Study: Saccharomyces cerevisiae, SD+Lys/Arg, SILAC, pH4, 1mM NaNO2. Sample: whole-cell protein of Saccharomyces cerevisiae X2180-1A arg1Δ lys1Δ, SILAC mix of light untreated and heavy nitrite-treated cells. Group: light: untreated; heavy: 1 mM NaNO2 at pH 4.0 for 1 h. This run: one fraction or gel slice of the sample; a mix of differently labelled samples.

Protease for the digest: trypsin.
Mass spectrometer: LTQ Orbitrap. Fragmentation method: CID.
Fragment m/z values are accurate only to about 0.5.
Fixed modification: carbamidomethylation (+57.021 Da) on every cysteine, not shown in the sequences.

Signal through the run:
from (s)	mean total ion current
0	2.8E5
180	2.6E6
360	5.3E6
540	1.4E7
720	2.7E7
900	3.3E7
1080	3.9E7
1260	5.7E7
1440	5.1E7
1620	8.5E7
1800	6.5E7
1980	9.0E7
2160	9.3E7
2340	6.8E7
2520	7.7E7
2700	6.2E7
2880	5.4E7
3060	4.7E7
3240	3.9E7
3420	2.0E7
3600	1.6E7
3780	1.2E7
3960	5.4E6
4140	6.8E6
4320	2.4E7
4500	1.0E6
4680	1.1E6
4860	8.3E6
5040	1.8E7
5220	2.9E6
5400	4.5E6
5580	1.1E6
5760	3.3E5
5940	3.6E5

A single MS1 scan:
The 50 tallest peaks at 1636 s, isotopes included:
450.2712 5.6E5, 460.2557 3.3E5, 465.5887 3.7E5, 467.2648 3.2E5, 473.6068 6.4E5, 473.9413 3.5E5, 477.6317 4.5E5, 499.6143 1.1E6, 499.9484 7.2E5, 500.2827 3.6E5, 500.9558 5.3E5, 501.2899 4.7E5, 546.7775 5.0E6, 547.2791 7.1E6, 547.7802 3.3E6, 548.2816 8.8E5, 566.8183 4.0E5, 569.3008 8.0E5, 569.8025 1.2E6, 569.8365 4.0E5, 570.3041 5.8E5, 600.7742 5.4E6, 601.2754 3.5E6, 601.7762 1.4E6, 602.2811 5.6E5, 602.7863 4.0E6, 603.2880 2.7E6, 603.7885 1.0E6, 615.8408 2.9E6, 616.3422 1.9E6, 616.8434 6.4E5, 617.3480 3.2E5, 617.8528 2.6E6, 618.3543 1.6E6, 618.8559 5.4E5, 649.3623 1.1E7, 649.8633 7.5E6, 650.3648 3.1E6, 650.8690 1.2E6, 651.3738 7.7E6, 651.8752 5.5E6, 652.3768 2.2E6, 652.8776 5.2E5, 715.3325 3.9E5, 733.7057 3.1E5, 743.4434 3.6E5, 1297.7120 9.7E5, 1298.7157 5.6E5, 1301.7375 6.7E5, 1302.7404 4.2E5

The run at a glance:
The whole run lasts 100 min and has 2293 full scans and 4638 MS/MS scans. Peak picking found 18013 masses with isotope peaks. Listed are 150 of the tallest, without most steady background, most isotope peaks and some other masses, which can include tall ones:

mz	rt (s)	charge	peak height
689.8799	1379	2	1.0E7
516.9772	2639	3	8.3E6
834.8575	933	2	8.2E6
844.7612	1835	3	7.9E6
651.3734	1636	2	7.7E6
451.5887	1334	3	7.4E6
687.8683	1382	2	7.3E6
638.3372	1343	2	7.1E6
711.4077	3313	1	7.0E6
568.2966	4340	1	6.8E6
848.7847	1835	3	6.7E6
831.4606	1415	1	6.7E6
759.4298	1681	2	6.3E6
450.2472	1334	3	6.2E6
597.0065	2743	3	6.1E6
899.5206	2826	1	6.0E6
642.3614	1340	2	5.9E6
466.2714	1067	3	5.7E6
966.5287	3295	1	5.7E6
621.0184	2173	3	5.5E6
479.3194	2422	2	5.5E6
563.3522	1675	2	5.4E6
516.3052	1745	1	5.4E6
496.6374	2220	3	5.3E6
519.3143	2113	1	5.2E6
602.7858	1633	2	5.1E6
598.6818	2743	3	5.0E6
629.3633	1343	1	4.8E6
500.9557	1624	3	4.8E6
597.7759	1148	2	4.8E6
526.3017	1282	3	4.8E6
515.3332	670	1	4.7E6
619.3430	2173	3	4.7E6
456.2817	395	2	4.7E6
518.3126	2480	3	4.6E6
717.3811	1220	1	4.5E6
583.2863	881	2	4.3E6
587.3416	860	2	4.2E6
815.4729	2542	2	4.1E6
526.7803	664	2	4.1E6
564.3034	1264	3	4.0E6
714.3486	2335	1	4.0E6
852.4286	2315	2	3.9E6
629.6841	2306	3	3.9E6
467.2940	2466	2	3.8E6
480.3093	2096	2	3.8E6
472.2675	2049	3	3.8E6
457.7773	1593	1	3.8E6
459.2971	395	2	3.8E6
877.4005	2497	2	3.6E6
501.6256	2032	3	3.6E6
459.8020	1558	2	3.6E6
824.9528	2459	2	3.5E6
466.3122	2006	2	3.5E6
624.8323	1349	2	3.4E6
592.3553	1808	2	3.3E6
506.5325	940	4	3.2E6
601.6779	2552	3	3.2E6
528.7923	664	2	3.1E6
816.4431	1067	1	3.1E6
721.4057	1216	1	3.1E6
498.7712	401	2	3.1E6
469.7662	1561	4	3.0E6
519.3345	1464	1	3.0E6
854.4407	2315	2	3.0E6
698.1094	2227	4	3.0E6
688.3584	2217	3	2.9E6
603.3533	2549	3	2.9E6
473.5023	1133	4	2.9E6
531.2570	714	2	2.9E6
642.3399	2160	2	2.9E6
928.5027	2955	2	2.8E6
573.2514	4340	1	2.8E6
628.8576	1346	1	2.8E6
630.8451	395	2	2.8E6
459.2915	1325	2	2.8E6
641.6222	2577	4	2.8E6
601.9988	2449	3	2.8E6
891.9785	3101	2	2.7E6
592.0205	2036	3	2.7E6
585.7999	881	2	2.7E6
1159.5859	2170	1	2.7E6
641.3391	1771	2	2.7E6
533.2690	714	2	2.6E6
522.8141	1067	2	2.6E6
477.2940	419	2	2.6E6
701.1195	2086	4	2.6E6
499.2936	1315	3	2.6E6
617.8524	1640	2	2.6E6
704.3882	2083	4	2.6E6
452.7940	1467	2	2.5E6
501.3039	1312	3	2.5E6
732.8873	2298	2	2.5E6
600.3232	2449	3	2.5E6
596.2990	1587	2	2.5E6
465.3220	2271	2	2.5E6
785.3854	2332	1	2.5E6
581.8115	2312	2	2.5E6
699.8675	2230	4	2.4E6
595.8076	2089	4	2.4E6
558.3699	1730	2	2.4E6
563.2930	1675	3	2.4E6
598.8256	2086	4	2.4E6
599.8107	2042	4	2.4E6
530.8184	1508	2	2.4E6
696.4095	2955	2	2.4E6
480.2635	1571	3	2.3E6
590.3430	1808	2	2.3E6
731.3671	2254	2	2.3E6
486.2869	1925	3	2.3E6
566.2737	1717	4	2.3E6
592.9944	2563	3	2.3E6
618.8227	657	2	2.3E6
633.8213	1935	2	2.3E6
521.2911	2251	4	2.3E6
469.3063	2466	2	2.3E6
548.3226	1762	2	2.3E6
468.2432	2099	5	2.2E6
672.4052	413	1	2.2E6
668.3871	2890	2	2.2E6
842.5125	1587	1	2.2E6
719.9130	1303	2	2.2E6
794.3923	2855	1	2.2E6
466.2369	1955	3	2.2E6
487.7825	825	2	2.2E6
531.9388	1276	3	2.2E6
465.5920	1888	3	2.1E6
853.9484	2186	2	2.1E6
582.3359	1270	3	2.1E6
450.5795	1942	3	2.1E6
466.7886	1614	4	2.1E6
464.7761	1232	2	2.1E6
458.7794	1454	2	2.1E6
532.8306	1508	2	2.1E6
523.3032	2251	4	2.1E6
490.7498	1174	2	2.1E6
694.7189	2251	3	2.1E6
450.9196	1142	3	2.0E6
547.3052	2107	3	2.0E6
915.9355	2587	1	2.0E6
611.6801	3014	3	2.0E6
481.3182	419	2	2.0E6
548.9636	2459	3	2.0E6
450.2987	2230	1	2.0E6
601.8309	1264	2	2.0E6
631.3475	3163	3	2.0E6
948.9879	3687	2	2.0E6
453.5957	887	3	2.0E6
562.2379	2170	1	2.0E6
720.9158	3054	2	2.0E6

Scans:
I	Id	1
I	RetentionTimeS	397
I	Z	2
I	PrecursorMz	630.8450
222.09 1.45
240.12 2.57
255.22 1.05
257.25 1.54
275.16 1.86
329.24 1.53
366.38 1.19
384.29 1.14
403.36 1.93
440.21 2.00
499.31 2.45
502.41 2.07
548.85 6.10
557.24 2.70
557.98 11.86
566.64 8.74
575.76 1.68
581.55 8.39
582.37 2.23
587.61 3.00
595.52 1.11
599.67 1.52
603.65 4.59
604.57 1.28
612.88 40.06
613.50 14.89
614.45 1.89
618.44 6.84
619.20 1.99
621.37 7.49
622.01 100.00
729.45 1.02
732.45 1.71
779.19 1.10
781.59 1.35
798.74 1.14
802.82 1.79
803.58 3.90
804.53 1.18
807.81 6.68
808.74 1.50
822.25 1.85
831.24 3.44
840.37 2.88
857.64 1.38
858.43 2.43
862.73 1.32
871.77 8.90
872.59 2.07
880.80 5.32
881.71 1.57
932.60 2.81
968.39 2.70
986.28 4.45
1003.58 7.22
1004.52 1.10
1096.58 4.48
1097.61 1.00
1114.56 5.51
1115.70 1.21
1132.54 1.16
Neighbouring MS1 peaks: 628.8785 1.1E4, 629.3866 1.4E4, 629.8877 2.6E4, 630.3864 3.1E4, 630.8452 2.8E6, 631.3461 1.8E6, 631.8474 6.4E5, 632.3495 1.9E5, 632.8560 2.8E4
Interpretation: EKAEAEAEKKK, confident, 99%
Annotated peaks: prec-H2O^2 (622.01), y10^2 (566.64), y9 (1003.58), b10 (1114.56), b10-H2O (1096.58), y7 (803.58), b8-H2O (840.37), y8 (932.60), b9-H2O (968.39), b2-H2O (240.12), b8 (858.43), y9^2 (502.41), b4-H2O (440.21), b10 isotope (1115.70), y7 isotope (804.53), y9 isotope (1004.52)

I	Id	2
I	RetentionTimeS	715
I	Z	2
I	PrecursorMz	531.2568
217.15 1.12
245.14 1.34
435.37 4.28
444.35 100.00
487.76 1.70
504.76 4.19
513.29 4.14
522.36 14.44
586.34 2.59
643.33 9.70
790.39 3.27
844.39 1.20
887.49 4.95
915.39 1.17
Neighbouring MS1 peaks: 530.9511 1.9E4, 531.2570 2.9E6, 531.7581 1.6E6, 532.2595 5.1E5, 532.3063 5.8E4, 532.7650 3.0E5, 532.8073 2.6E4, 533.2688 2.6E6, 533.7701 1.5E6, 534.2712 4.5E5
Interpretation: SSPFGGSSHAK, confident, 99%
Annotated peaks: y9^2 (444.35), prec-H2O^2 (522.36), y7 (643.33), y9 (887.49), y9-H2O^2 (435.37), y8 (790.39), y6 (586.34), b9 (844.39), b10 (915.39)

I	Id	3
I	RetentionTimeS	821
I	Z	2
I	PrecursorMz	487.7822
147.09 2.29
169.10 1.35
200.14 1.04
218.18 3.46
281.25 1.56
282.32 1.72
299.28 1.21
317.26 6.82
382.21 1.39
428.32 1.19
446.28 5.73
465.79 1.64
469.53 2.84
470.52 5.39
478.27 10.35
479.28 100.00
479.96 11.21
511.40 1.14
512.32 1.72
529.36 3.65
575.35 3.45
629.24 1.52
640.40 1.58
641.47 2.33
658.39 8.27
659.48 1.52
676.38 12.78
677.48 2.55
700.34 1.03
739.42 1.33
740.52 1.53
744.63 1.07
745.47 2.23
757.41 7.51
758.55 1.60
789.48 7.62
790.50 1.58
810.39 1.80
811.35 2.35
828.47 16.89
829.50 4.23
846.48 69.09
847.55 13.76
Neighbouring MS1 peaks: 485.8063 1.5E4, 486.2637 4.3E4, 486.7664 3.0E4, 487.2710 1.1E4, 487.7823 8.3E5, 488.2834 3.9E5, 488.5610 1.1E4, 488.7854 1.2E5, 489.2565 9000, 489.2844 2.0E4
Interpretation: KGITEEVAK, confident, 99%
Annotated peaks: y8 (846.48), b8 (828.47), y8 isotope (847.55), y6 (676.38), b6 (658.39), y7 (789.48), b7 (757.41), y3 (317.26), y4 (446.28), b5 (529.36), y2 (218.18), y5 (575.35), y6 isotope (677.48), b8-NH3 (811.35), b6-NH3 (641.47), y1 (147.09), b7 isotope (758.55), y7 isotope (790.50), b6 isotope (659.48)

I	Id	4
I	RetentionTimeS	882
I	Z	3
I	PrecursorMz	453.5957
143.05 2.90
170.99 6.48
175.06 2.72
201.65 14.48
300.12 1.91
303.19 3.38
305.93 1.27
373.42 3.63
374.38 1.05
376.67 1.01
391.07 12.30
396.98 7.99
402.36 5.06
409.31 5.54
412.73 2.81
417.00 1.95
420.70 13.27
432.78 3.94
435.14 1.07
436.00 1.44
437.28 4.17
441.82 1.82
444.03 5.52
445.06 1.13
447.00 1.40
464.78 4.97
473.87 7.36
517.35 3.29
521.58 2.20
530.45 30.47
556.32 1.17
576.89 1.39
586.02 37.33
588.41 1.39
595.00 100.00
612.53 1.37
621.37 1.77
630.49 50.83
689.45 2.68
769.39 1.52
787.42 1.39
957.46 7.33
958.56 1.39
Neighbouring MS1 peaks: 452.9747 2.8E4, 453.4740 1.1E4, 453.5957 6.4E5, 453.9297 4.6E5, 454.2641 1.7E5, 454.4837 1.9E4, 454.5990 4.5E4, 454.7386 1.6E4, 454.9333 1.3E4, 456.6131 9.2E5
Interpretation: VAEIEKTADVKR, confident, 99%
Annotated peaks: y10^2 (595.00), y11^2 (630.49), y10-H2O^2 (586.02), y9^2 (530.45), y3^2 (201.65), y11^3 (420.70), y10-H2O^3 (391.07), y10^3 (396.98), y8^2 (473.87), b9 (957.46), b2 (170.99), y7^2 (409.31), y3 (402.36), y8-H2O^2 (464.78), y2 (303.19), y4 (517.35), a2 (143.05), b8-H2O^2 (412.73), y1 (175.06), y6 (689.45), b9 isotope (958.56)

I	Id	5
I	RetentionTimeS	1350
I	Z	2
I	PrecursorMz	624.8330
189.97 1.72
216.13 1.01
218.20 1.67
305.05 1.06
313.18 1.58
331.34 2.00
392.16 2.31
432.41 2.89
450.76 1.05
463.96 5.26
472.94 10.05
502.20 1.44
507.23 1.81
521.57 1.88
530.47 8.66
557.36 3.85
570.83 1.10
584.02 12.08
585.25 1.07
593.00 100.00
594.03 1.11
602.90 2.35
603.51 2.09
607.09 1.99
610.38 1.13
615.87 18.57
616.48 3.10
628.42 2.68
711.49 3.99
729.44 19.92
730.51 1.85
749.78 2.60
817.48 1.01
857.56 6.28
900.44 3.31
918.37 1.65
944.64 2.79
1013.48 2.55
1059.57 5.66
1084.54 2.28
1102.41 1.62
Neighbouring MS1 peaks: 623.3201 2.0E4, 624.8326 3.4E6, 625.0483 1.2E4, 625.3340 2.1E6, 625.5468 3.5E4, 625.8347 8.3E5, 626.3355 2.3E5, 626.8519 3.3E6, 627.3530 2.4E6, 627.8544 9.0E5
Interpretation: (ac)-M(ox)DSKTPVTLAK, confident, 99%
Annotated peaks: y7 (729.44), prec-H2O^2 (615.87), y9^2 (472.94), y10^2 (530.47), y8 (857.56), y10 (1059.57), y9-H2O^2 (463.96), y7-H2O (711.49), b8-H2O (900.44), y4 (432.41), y9 (944.64), y6 (628.42), b9-H2O (1013.48), b3 (392.16), b10-H2O (1084.54), y7 isotope (730.51), y2 (218.20)

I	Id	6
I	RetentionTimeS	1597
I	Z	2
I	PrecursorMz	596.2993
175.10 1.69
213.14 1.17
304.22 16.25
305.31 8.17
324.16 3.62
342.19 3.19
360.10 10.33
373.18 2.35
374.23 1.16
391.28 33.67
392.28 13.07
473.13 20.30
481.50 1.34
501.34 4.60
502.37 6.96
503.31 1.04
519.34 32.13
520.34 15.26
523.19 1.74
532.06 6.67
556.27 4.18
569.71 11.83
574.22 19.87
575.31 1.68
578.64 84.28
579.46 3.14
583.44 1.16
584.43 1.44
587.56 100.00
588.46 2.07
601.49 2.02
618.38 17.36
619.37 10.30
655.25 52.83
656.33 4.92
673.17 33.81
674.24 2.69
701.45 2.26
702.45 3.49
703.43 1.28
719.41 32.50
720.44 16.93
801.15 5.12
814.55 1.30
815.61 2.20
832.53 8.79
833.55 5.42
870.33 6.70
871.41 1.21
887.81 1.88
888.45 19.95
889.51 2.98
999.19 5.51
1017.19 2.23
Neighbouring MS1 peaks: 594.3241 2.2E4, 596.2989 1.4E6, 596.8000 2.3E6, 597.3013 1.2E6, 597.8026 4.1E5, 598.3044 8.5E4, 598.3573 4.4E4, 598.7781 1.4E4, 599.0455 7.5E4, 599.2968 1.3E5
Interpretation: (ac)-STELTVQSER, confident, 99%
Annotated peaks: prec-H2O^2 (587.56), y3 (391.28), y6 (719.41), y4 (519.34), b4 (473.13), b8 (888.45), b5 (574.22), y5 (618.38), y6 isotope (720.44), y2 (304.22), b3 (360.10), y7 (832.53), y4-NH3 (502.37), b8-H2O (870.33), y9^2 (532.06), y7 isotope (833.55), y4-H2O (501.34), b5-H2O (556.27), y6-NH3 (702.45), b3-H2O (342.19), b8 isotope (889.51), y3-H2O (373.18), y6-H2O (701.45), y7-NH3 (815.61), b5 isotope (575.31), y6-NH3 isotope (703.43), b2-H2O (213.14), y4-NH3 isotope (503.31)

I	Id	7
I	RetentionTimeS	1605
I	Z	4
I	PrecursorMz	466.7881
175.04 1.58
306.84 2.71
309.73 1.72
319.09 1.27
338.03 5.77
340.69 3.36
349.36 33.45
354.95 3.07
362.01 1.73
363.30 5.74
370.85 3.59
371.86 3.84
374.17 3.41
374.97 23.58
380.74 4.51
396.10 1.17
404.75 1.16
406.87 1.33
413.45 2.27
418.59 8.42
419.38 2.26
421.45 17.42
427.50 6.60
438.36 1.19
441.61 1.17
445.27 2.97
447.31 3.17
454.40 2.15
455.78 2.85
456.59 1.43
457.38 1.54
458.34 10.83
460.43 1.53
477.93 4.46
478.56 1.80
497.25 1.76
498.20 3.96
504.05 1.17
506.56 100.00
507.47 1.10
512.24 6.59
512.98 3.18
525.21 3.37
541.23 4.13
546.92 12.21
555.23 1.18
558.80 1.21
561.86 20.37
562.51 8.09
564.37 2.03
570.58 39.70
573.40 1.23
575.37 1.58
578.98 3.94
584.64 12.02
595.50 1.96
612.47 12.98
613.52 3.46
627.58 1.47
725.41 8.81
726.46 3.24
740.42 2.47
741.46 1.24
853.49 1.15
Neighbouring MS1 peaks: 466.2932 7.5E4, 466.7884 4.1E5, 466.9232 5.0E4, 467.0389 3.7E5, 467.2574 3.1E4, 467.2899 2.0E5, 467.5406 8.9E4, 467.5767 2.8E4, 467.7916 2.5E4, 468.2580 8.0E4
Interpretation: ILRDNIQGITKPAIRR, confident, 99%
Annotated peaks: y9^2 (506.56), y10^2 (570.58), y10-H2O^3 or y10-NH3^3 (374.97), y7^2 (421.45), y5 or b5 (612.47), y14^3 (546.92), y15^3 (584.64), b6 (725.41), y11^3 or b11^3 (418.59), b6^2 (363.30), y8^2 (477.93), y6^2 (370.85), b6 isotope (726.46), b8^2 (455.78), y6 (740.42), y6 isotope (741.46)

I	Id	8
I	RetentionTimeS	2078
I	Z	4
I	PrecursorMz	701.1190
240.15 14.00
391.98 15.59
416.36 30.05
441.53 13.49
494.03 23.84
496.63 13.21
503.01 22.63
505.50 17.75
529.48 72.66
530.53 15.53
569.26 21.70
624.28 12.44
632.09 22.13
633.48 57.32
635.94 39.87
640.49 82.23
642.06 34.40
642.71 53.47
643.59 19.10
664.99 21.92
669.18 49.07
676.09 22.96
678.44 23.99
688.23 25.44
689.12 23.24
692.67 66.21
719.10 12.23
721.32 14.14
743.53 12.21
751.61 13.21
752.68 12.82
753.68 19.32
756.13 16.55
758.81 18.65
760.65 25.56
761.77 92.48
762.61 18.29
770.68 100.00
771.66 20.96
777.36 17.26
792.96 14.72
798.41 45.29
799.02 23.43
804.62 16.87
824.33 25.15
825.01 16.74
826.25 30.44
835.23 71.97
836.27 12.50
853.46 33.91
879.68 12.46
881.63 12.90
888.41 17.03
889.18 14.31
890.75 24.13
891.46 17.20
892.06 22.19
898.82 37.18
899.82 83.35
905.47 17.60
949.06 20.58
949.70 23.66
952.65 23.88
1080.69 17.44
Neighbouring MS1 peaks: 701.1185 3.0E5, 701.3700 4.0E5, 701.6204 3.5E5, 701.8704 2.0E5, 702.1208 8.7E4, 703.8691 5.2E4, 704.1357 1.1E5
Interpretation: (ac)-SDFQKEKVEEQEQQQQQIIKIR, fairly confident, 90%; alternatively SDFQK(ac)EKVEEQEQQQQQIIKIR, doubtful, 10%
Annotated peaks (top candidate): y6 (770.68), y18^3 or y12-H2O^2 (761.77), y14^2 (899.82), y4 (529.48), y13^2 (835.23), y15^3 (633.48), y5 (642.71), y7 (898.82), y10^2 (642.06), y20^3 (853.46), y3 (416.36), b12^2 (760.65), b15^2 (952.65), y16^3 (676.09), b8^2 (503.01), b10^2 (632.09), y6 isotope (771.66), y15^2 (949.06), y6-NH3 (753.68), y5 isotope (643.59), b7 (905.47), b17^2 (1080.69), b6 (777.36), b14^2 or b7-NH3 (888.41), y4 isotope (530.53), b12-H2O^2 (751.61), y7-NH3 (881.63), b14-H2O^2 (879.68), y17^3 (719.10)

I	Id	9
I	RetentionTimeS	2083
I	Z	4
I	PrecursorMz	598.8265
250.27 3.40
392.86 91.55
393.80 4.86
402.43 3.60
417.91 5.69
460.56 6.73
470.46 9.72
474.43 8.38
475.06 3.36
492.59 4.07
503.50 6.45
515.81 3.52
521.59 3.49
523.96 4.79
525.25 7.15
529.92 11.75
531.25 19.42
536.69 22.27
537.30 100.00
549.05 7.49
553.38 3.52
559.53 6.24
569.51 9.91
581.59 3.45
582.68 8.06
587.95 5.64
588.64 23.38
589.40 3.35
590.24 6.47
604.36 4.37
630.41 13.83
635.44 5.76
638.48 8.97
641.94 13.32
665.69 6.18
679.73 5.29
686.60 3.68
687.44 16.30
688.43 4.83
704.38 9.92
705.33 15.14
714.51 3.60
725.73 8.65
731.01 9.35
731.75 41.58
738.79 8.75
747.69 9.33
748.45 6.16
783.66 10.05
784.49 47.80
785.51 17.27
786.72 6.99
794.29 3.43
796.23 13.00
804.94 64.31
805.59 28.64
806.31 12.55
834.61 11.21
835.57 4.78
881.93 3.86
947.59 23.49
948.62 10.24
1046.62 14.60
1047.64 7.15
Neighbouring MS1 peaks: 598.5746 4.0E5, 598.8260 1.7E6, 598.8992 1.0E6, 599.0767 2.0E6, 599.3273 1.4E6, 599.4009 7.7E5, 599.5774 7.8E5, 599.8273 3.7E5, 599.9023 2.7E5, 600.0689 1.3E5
Interpretation: SLGVK(+4)DTTHIK(+4)FASDPGCAFTK(+4), confident, 99%
Annotated peaks: b15^3 (537.30), y7^2 (392.86), b15^2 (804.94), y7 (784.49), y20^3 (731.75), b17^3 (588.64), y7 isotope (785.51), y6 (687.44), b7 (705.33), y5 (630.41), b18^3 (641.94), b15-H2O^2 (796.23), b13^2 (704.38), b16^3 (569.51), y4 (470.46), b14^2 (747.69), b14-H2O^2 (738.79), y13^2 (725.73), b6 (604.36), y14^2 (794.29)

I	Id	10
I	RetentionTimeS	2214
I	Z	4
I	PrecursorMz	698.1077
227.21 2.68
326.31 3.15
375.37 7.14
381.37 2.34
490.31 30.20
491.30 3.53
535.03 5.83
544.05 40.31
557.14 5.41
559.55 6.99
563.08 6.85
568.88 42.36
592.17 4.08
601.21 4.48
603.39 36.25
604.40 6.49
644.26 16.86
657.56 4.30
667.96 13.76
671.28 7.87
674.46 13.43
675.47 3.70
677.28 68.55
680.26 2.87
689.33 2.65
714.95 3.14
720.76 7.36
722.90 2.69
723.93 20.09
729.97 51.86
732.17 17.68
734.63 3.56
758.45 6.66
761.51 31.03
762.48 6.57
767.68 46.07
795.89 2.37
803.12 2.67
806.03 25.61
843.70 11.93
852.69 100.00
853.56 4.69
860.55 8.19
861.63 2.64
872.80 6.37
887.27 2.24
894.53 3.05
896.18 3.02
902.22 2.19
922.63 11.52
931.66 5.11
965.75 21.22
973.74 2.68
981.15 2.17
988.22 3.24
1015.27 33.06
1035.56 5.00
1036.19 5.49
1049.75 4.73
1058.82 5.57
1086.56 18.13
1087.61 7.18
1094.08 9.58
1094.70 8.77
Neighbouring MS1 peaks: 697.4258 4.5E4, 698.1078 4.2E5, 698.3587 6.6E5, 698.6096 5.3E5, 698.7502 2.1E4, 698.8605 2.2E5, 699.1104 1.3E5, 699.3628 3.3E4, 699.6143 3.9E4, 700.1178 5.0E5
Interpretation: LQEEERERKDQYVPEVSALDLSR, confident, 99%
Annotated peaks: b13^2 (852.69), b16^3 (677.28), b18^3 or y13-H2O^2 (729.97), b19^3 (767.68), b13^3 (568.88), y10^2 (544.05), y5 (603.39), b16^2 (1015.27), y7 (761.51), y4 (490.31), b20^3 (806.03), b15^2 (965.75), y10 (1086.56), b15^3 (644.26), y6 (674.46), b13-H2O^2 or b21^3 (843.70), b18^2 (1094.08), y8 (860.55), y10 isotope (1087.61), y3 (375.37), y7 isotope (762.48), y5 isotope (604.40), y6 isotope (675.47), y4 isotope (491.30), b12^2 (803.12), y8 isotope (861.63)

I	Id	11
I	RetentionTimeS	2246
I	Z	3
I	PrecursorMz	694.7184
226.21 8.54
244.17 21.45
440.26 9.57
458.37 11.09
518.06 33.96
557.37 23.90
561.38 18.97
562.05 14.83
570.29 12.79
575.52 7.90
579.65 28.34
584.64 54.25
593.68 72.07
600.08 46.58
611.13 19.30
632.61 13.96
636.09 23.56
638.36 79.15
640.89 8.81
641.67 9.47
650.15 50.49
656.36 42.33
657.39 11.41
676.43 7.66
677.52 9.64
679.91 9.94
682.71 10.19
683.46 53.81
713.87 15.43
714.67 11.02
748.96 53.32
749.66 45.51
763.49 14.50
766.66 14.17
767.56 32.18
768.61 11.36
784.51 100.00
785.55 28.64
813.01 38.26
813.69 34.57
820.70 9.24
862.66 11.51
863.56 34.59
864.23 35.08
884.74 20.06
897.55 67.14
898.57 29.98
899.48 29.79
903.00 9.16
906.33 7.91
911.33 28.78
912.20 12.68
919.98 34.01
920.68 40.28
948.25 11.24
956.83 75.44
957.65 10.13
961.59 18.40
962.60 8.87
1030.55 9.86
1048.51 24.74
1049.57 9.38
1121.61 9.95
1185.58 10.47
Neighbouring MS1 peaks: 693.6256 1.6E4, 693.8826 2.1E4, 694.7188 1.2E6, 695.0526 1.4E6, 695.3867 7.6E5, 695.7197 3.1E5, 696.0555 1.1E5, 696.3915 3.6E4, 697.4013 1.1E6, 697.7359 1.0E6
Interpretation: GLDATKLYVSHIQVNQAPK, confident, 99%
Annotated peaks: y7 (784.51), y6-H2O or y17^3 (638.36), y17^2 (956.83), b11^2 (593.68), y8 (897.55), y13^2 (748.96), b12^2 (650.15), y16^3 (600.08), y6 (656.36), y14^2 (813.01), y15^2 (863.56), b17^2 (919.98), y9^2 (518.06), y8 isotope (898.57), y7 isotope (785.55), b10 (1048.51), y5 (557.37), y2 (244.17), b16^2 (884.74), y11^2 (611.13), y10^2 (561.38), b9 (961.59), b13^2 (713.87), b14^2 (763.49), b8 (862.66), y6 isotope (657.39), b5 (458.37), b11 (1185.58), y10 (1121.61), b10-H2O (1030.55), b5-H2O (440.26), b10 isotope (1049.57), b15^2 (820.70), b9 isotope (962.60), b12-H2O^2 (640.89), y2-H2O (226.21)

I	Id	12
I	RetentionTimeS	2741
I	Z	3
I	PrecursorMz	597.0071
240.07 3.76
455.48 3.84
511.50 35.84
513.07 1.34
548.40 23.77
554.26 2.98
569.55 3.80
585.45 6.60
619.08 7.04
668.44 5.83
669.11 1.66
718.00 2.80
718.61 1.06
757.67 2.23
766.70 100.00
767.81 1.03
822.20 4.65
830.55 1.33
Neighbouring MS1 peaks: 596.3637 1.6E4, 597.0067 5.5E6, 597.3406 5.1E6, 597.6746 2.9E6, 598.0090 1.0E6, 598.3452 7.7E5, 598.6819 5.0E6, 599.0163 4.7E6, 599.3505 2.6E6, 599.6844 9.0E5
Interpretation: (ac)-SQPVVVIDAKDHLLGR, confident, 99%
Annotated peaks: y14^2 (766.70), y14^3 (511.50), y15-H2O^3 or y15-NH3^3 (548.40), y11^2 (619.08), y12^2 (668.44), y8^2 (455.48), y10^2 (569.55), b2-H2O (240.07), y15^3 (554.26), y13^2 (718.00), y14-H2O^2 (757.67)

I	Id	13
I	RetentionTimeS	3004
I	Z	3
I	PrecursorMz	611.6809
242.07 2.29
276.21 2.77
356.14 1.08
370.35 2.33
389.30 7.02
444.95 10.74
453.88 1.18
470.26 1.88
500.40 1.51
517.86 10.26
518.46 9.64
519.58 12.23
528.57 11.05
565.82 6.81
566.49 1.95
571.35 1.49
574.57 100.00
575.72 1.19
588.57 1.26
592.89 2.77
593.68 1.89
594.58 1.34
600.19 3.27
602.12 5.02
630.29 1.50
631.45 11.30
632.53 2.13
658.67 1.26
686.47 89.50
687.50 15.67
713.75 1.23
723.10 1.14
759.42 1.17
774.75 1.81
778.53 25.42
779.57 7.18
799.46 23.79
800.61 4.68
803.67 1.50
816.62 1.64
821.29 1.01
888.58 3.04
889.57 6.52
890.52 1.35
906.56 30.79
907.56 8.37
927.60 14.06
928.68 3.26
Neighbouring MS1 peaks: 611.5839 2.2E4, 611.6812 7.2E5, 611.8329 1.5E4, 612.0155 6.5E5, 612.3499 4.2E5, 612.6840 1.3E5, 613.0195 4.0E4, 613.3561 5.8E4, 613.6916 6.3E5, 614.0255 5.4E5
Interpretation: AREITDIKQFLELTR, confident, 99%
Annotated peaks: y9^2 (574.57), b6 (686.47), y7 (906.56), y6 (778.53), b7 (799.46), b6 isotope (687.50), b8 (927.60), b9-H2O^2 (519.58), y5 (631.45), b9^2 (528.57), y7-H2O^2 (444.95), y8^2 (517.86), y7 isotope (907.56), y3 (389.30), y7-NH3 (889.57), b10^2 (602.12), b7 isotope (800.61), b8 isotope (928.68), y7-H2O (888.58), b10-H2O^2 (592.89), y2 (276.21), y5 isotope (632.53), y7-NH3 isotope (890.52)

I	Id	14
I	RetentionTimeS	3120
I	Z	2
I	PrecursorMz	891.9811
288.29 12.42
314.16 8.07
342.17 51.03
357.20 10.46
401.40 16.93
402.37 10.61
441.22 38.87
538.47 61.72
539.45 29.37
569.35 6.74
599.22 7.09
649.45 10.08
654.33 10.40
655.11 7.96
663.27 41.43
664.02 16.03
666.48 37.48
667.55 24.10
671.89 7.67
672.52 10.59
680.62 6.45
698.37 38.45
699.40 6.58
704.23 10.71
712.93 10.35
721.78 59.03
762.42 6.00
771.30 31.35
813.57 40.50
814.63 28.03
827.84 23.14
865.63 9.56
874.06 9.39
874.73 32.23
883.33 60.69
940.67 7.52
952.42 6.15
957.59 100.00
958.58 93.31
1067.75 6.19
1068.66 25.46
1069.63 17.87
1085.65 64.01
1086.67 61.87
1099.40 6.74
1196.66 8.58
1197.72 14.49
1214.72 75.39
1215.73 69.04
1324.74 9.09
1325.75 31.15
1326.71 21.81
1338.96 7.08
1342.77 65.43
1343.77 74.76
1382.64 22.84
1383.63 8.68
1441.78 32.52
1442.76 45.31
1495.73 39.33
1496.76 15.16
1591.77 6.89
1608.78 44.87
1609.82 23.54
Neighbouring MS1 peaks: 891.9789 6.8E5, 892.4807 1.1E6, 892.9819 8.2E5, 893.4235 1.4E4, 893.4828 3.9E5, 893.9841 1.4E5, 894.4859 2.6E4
Interpretation: (ac)-SLVVQEQGSFQHILR, confident, 99%
Annotated peaks: y8 (957.59), y10 (1214.72), y10 isotope (1215.73), y11 (1342.77), y9 (1085.65), y4 (538.47), prec-H2O^2 (883.33), y12^2 (721.78), b3 (342.17), b14 (1608.78), y6 (813.57), b13 (1495.73), b4 (441.22), b6 (698.37), y5 (666.48), y12 (1441.78), y13^2 (771.30), y4 isotope (539.45), y9-NH3 (1068.66), b14 isotope (1609.82), y14^2 (827.84), b12 (1382.64), y9-NH3 isotope (1069.63), y3 (401.40), b13 isotope (1496.76), y10-NH3 (1197.72), y2 (288.29), y5-NH3 (649.45), b8-H2O (865.63), y11-H2O (1324.74), b12 isotope (1383.63), y10-H2O (1196.66), a3 (314.16), y11^2 (671.89), y8-NH3 (940.67), b14-NH3 (1591.77), b5 (569.35), b10-H2O (1099.40), b6 isotope (699.40), b6-H2O (680.62), y9-H2O (1067.75), b9-H2O (952.42)

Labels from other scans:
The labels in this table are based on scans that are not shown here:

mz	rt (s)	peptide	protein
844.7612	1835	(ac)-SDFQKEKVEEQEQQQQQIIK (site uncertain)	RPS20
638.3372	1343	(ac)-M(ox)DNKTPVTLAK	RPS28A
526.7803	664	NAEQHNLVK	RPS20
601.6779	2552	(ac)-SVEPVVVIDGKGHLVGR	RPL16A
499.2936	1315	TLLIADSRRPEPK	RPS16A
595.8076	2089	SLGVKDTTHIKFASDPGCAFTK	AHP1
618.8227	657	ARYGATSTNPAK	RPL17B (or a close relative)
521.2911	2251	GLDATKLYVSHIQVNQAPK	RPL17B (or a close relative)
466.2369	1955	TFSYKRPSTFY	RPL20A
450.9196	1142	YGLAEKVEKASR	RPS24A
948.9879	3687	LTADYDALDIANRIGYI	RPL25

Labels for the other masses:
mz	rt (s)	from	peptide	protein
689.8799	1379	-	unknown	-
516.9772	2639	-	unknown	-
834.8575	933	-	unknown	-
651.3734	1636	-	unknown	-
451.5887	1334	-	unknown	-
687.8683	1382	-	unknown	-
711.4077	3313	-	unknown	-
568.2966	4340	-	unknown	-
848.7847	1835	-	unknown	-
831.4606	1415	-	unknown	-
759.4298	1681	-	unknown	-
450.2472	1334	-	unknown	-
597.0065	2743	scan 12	(ac)-SQPVVVIDAKDHLLGR	RPL16B
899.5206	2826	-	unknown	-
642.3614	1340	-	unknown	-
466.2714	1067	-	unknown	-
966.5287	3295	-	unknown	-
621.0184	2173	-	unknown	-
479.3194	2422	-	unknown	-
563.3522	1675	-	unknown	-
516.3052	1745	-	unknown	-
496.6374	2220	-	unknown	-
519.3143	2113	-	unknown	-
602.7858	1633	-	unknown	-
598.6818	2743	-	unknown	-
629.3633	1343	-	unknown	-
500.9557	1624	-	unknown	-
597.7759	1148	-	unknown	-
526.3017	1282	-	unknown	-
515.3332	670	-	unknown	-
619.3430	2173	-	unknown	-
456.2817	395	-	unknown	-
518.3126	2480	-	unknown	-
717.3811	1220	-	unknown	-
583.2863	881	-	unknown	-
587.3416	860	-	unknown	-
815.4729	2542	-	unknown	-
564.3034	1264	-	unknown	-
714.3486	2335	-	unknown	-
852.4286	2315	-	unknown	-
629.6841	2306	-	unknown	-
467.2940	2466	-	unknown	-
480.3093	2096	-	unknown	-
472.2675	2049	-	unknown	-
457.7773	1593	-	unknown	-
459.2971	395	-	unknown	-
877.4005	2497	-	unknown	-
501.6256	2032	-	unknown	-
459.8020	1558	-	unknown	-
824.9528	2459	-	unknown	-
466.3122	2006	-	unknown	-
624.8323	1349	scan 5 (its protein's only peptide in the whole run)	(ac)-M(ox)DSKTPVTLAK	RPS28B (rests on one peptide)
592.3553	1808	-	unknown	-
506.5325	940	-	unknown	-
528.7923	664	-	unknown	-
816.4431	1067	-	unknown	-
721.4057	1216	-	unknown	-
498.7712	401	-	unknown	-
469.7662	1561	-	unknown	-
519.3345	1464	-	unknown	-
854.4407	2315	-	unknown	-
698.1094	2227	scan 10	LQEEERERKDQYVPEVSALDLSR	RPS17B (or a close relative)
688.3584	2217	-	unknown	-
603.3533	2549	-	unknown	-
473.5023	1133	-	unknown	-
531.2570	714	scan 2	SSPFGGSSHAK	RPS23A
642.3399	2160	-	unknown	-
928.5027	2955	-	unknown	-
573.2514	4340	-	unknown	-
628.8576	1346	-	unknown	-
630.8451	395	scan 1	EKAEAEAEKKK	RPL13B (or a close relative)
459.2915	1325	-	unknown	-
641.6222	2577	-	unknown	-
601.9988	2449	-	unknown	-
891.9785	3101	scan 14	(ac)-SLVVQEQGSFQHILR	RPS18A
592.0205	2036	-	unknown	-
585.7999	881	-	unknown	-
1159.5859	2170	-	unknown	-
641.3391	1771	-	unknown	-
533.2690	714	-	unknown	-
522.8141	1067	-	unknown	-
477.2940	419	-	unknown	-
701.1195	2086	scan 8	(ac)-SDFQKEKVEEQEQQQQQIIKIR (site uncertain)	RPS20
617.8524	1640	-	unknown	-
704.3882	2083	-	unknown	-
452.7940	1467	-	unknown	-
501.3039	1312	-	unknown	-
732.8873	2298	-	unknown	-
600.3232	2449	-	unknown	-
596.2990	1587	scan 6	(ac)-STELTVQSER	RPS11A
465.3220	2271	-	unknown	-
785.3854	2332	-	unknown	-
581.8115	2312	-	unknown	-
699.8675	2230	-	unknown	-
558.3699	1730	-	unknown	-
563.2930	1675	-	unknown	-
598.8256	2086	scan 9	SLGVK(+4)DTTHIK(+4)FASDPGCAFTK(+4)	AHP1
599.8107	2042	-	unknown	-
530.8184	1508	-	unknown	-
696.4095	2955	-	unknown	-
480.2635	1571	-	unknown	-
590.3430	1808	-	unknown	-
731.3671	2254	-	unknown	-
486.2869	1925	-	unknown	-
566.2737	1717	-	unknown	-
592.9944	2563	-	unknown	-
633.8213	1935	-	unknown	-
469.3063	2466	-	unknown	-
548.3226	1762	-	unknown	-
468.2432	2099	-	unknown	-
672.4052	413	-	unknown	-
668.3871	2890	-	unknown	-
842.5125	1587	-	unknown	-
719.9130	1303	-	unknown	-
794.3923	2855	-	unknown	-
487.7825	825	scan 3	KGITEEVAK	RPL24A (or a close relative)
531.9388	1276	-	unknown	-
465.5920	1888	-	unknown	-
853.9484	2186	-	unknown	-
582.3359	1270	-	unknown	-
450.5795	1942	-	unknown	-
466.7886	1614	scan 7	ILRDNIQGITKPAIRR	HHF1
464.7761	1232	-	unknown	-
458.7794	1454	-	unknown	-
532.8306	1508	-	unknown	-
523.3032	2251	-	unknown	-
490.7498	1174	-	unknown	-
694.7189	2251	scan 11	GLDATKLYVSHIQVNQAPK	RPL17B (or a close relative)
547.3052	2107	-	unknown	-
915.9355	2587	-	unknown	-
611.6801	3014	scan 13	AREITDIKQFLELTR	RPL38
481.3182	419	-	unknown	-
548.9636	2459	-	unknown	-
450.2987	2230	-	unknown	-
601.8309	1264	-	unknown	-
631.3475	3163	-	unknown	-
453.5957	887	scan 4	VAEIEKTADVKR	RPL20A
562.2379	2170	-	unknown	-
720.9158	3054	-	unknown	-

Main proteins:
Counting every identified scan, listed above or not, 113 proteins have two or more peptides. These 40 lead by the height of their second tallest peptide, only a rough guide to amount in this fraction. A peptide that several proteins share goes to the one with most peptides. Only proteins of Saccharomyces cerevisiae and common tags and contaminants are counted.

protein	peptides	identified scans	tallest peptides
Small ribosomal subunit protein uS10 (RPS20, P38701)	19	29	1.1E7 7.9E6 4.1E6
Large ribosomal subunit protein eL13B (RPL13B, P40212)	18	34	7.1E6 6.5E6 4.3E6
Small ribosomal subunit protein uS11A (RPS14A, P06367) (or a close relative)	9	19	8.5E6 5.7E6 3.4E6
Small ribosomal subunit protein uS4A (RPS9A, O13516)	10	16	5.9E6 5.6E6 1.9E6
Large ribosomal subunit protein uL22B (RPL17B, P46990)	17	31	6.4E6 5.5E6 4.3E6
Small ribosomal subunit protein eS19A (RPS19A, P07280)	18	34	5.4E6 5.3E6 1.9E6
Large ribosomal subunit protein uL24B (RPL26B, P53221)	20	22	5.0E6 4.8E6 2.2E6
Large ribosomal subunit protein eL20A (RPL20A, P0CX23)	15	26	5.2E6 4.1E6 2.6E6
Large ribosomal subunit protein eL21A (RPL21A, Q02753) (or a close relative)	5	11	4.5E6 4.1E6 2.5E6
Peroxiredoxin AHP1 (AHP1, P38013)	11	25	6.2E6 3.9E6 2.4E6
Large ribosomal subunit protein eL19A (RPL19A, P0CX82)	14	21	6.7E6 3.8E6 3.8E6
Small ribosomal subunit protein eS24A (RPS24A, P0CX31)	10	12	6.5E6 3.5E6 3.0E6
Elongation factor 1-alpha (TEF1, P02994)	7	9	3.7E6 3.5E6 1.4E6
Trypsin (P00761, Sus scrofa), a common contaminant	2	3	4.4E6 3.5E6
Small ribosomal subunit protein eS17B (RPS17B, P14127) (or a close relative)	14	22	3.9E6 3.4E6 3.4E6
Small ribosomal subunit protein uS15 (RPS13, P05756)	13	21	7.2E6 2.9E6 1.5E6
Large ribosomal subunit protein eL24A (RPL24A, P04449)	14	19	6.4E6 2.8E6 2.2E6
Large ribosomal subunit protein uL15 (RPL28, P02406)	7	8	4.4E6 2.8E6 2.4E6
Large ribosomal subunit protein uL5A (RPL11A, P0C0W9) (or a close relative)	11	16	7.7E6 2.6E6 1.5E6
Glyceraldehyde-3-phosphate dehydrogenase 3 (TDH3, P00359)	7	12	2.8E6 2.5E6 1.3E6
Small ribosomal subunit protein uS17A (RPS11A, P0CX47)	9	11	4.5E6 2.5E6 1.4E6
Peroxiredoxin TSA1 (TSA1, P34760)	6	8	2.6E6 2.4E6 1.1E6
Small ribosomal subunit protein uS13A (RPS18A, P0CX55)	9	15	2.7E6 2.3E6 2.0E6
Small ribosomal subunit protein uS8A (RPS22A, P0C0W1) (or a close relative)	8	21	2.5E6 2.1E6 1.9E6
Small ribosomal subunit protein eS27A (RPS27A, P35997) (or a close relative)	4	10	1.1E7 2.1E6 6.5E5
Small ribosomal subunit protein eS7A (RPS7A, P26786)	19	38	9.8E6 2.0E6 2.0E6
Small ribosomal subunit protein uS9A (RPS16A, P0CX51)	11	13	2.6E6 2.0E6 1.0E6
Large ribosomal subunit protein uL23 (RPL25, P04456)	6	9	2.7E6 2.0E6 1.9E6
Large ribosomal subunit protein uL11A (RPL12A, P0CX53)	8	23	1.1E7 1.9E6 1.8E6
Histone H2B.2 (HTB2, P02294)	12	19	8.9E6 1.8E6 9.3E5
Small ribosomal subunit protein uS19 (RPS15, Q01855)	7	17	6.2E6 1.8E6 4.7E5
Peptidyl-prolyl cis-trans isomerase (CPR1, P14832)	9	14	3.5E6 1.8E6 1.7E6
Histone H4 (HHF1, P02309)	8	11	2.1E6 1.8E6 1.8E6
Large ribosomal subunit protein uL14A (RPL23A, P0CX41)	9	15	2.2E6 1.7E6 1.4E6
Guanylate kinase (GUK1, P15454)	6	10	2.2E6 1.6E6 3.9E5
Small ribosomal subunit protein eS28A (RPS28A, Q3E7X9)	6	9	7.1E6 1.6E6 1.2E6
Small ribosomal subunit protein eS12 (RPS12, P48589)	9	13	2.1E6 1.5E6 1.2E6
Large ribosomal subunit protein uL16 (RPL10, P41805)	17	27	2.2E6 1.4E6 1.3E6
Large ribosomal subunit protein eL33A (RPL33A, P05744)	9	12	1.6E6 1.4E6 8.4E5
Large ribosomal subunit protein eL31A (RPL31A, P0C2H8)	11	16	1.5E6 1.3E6 1.3E6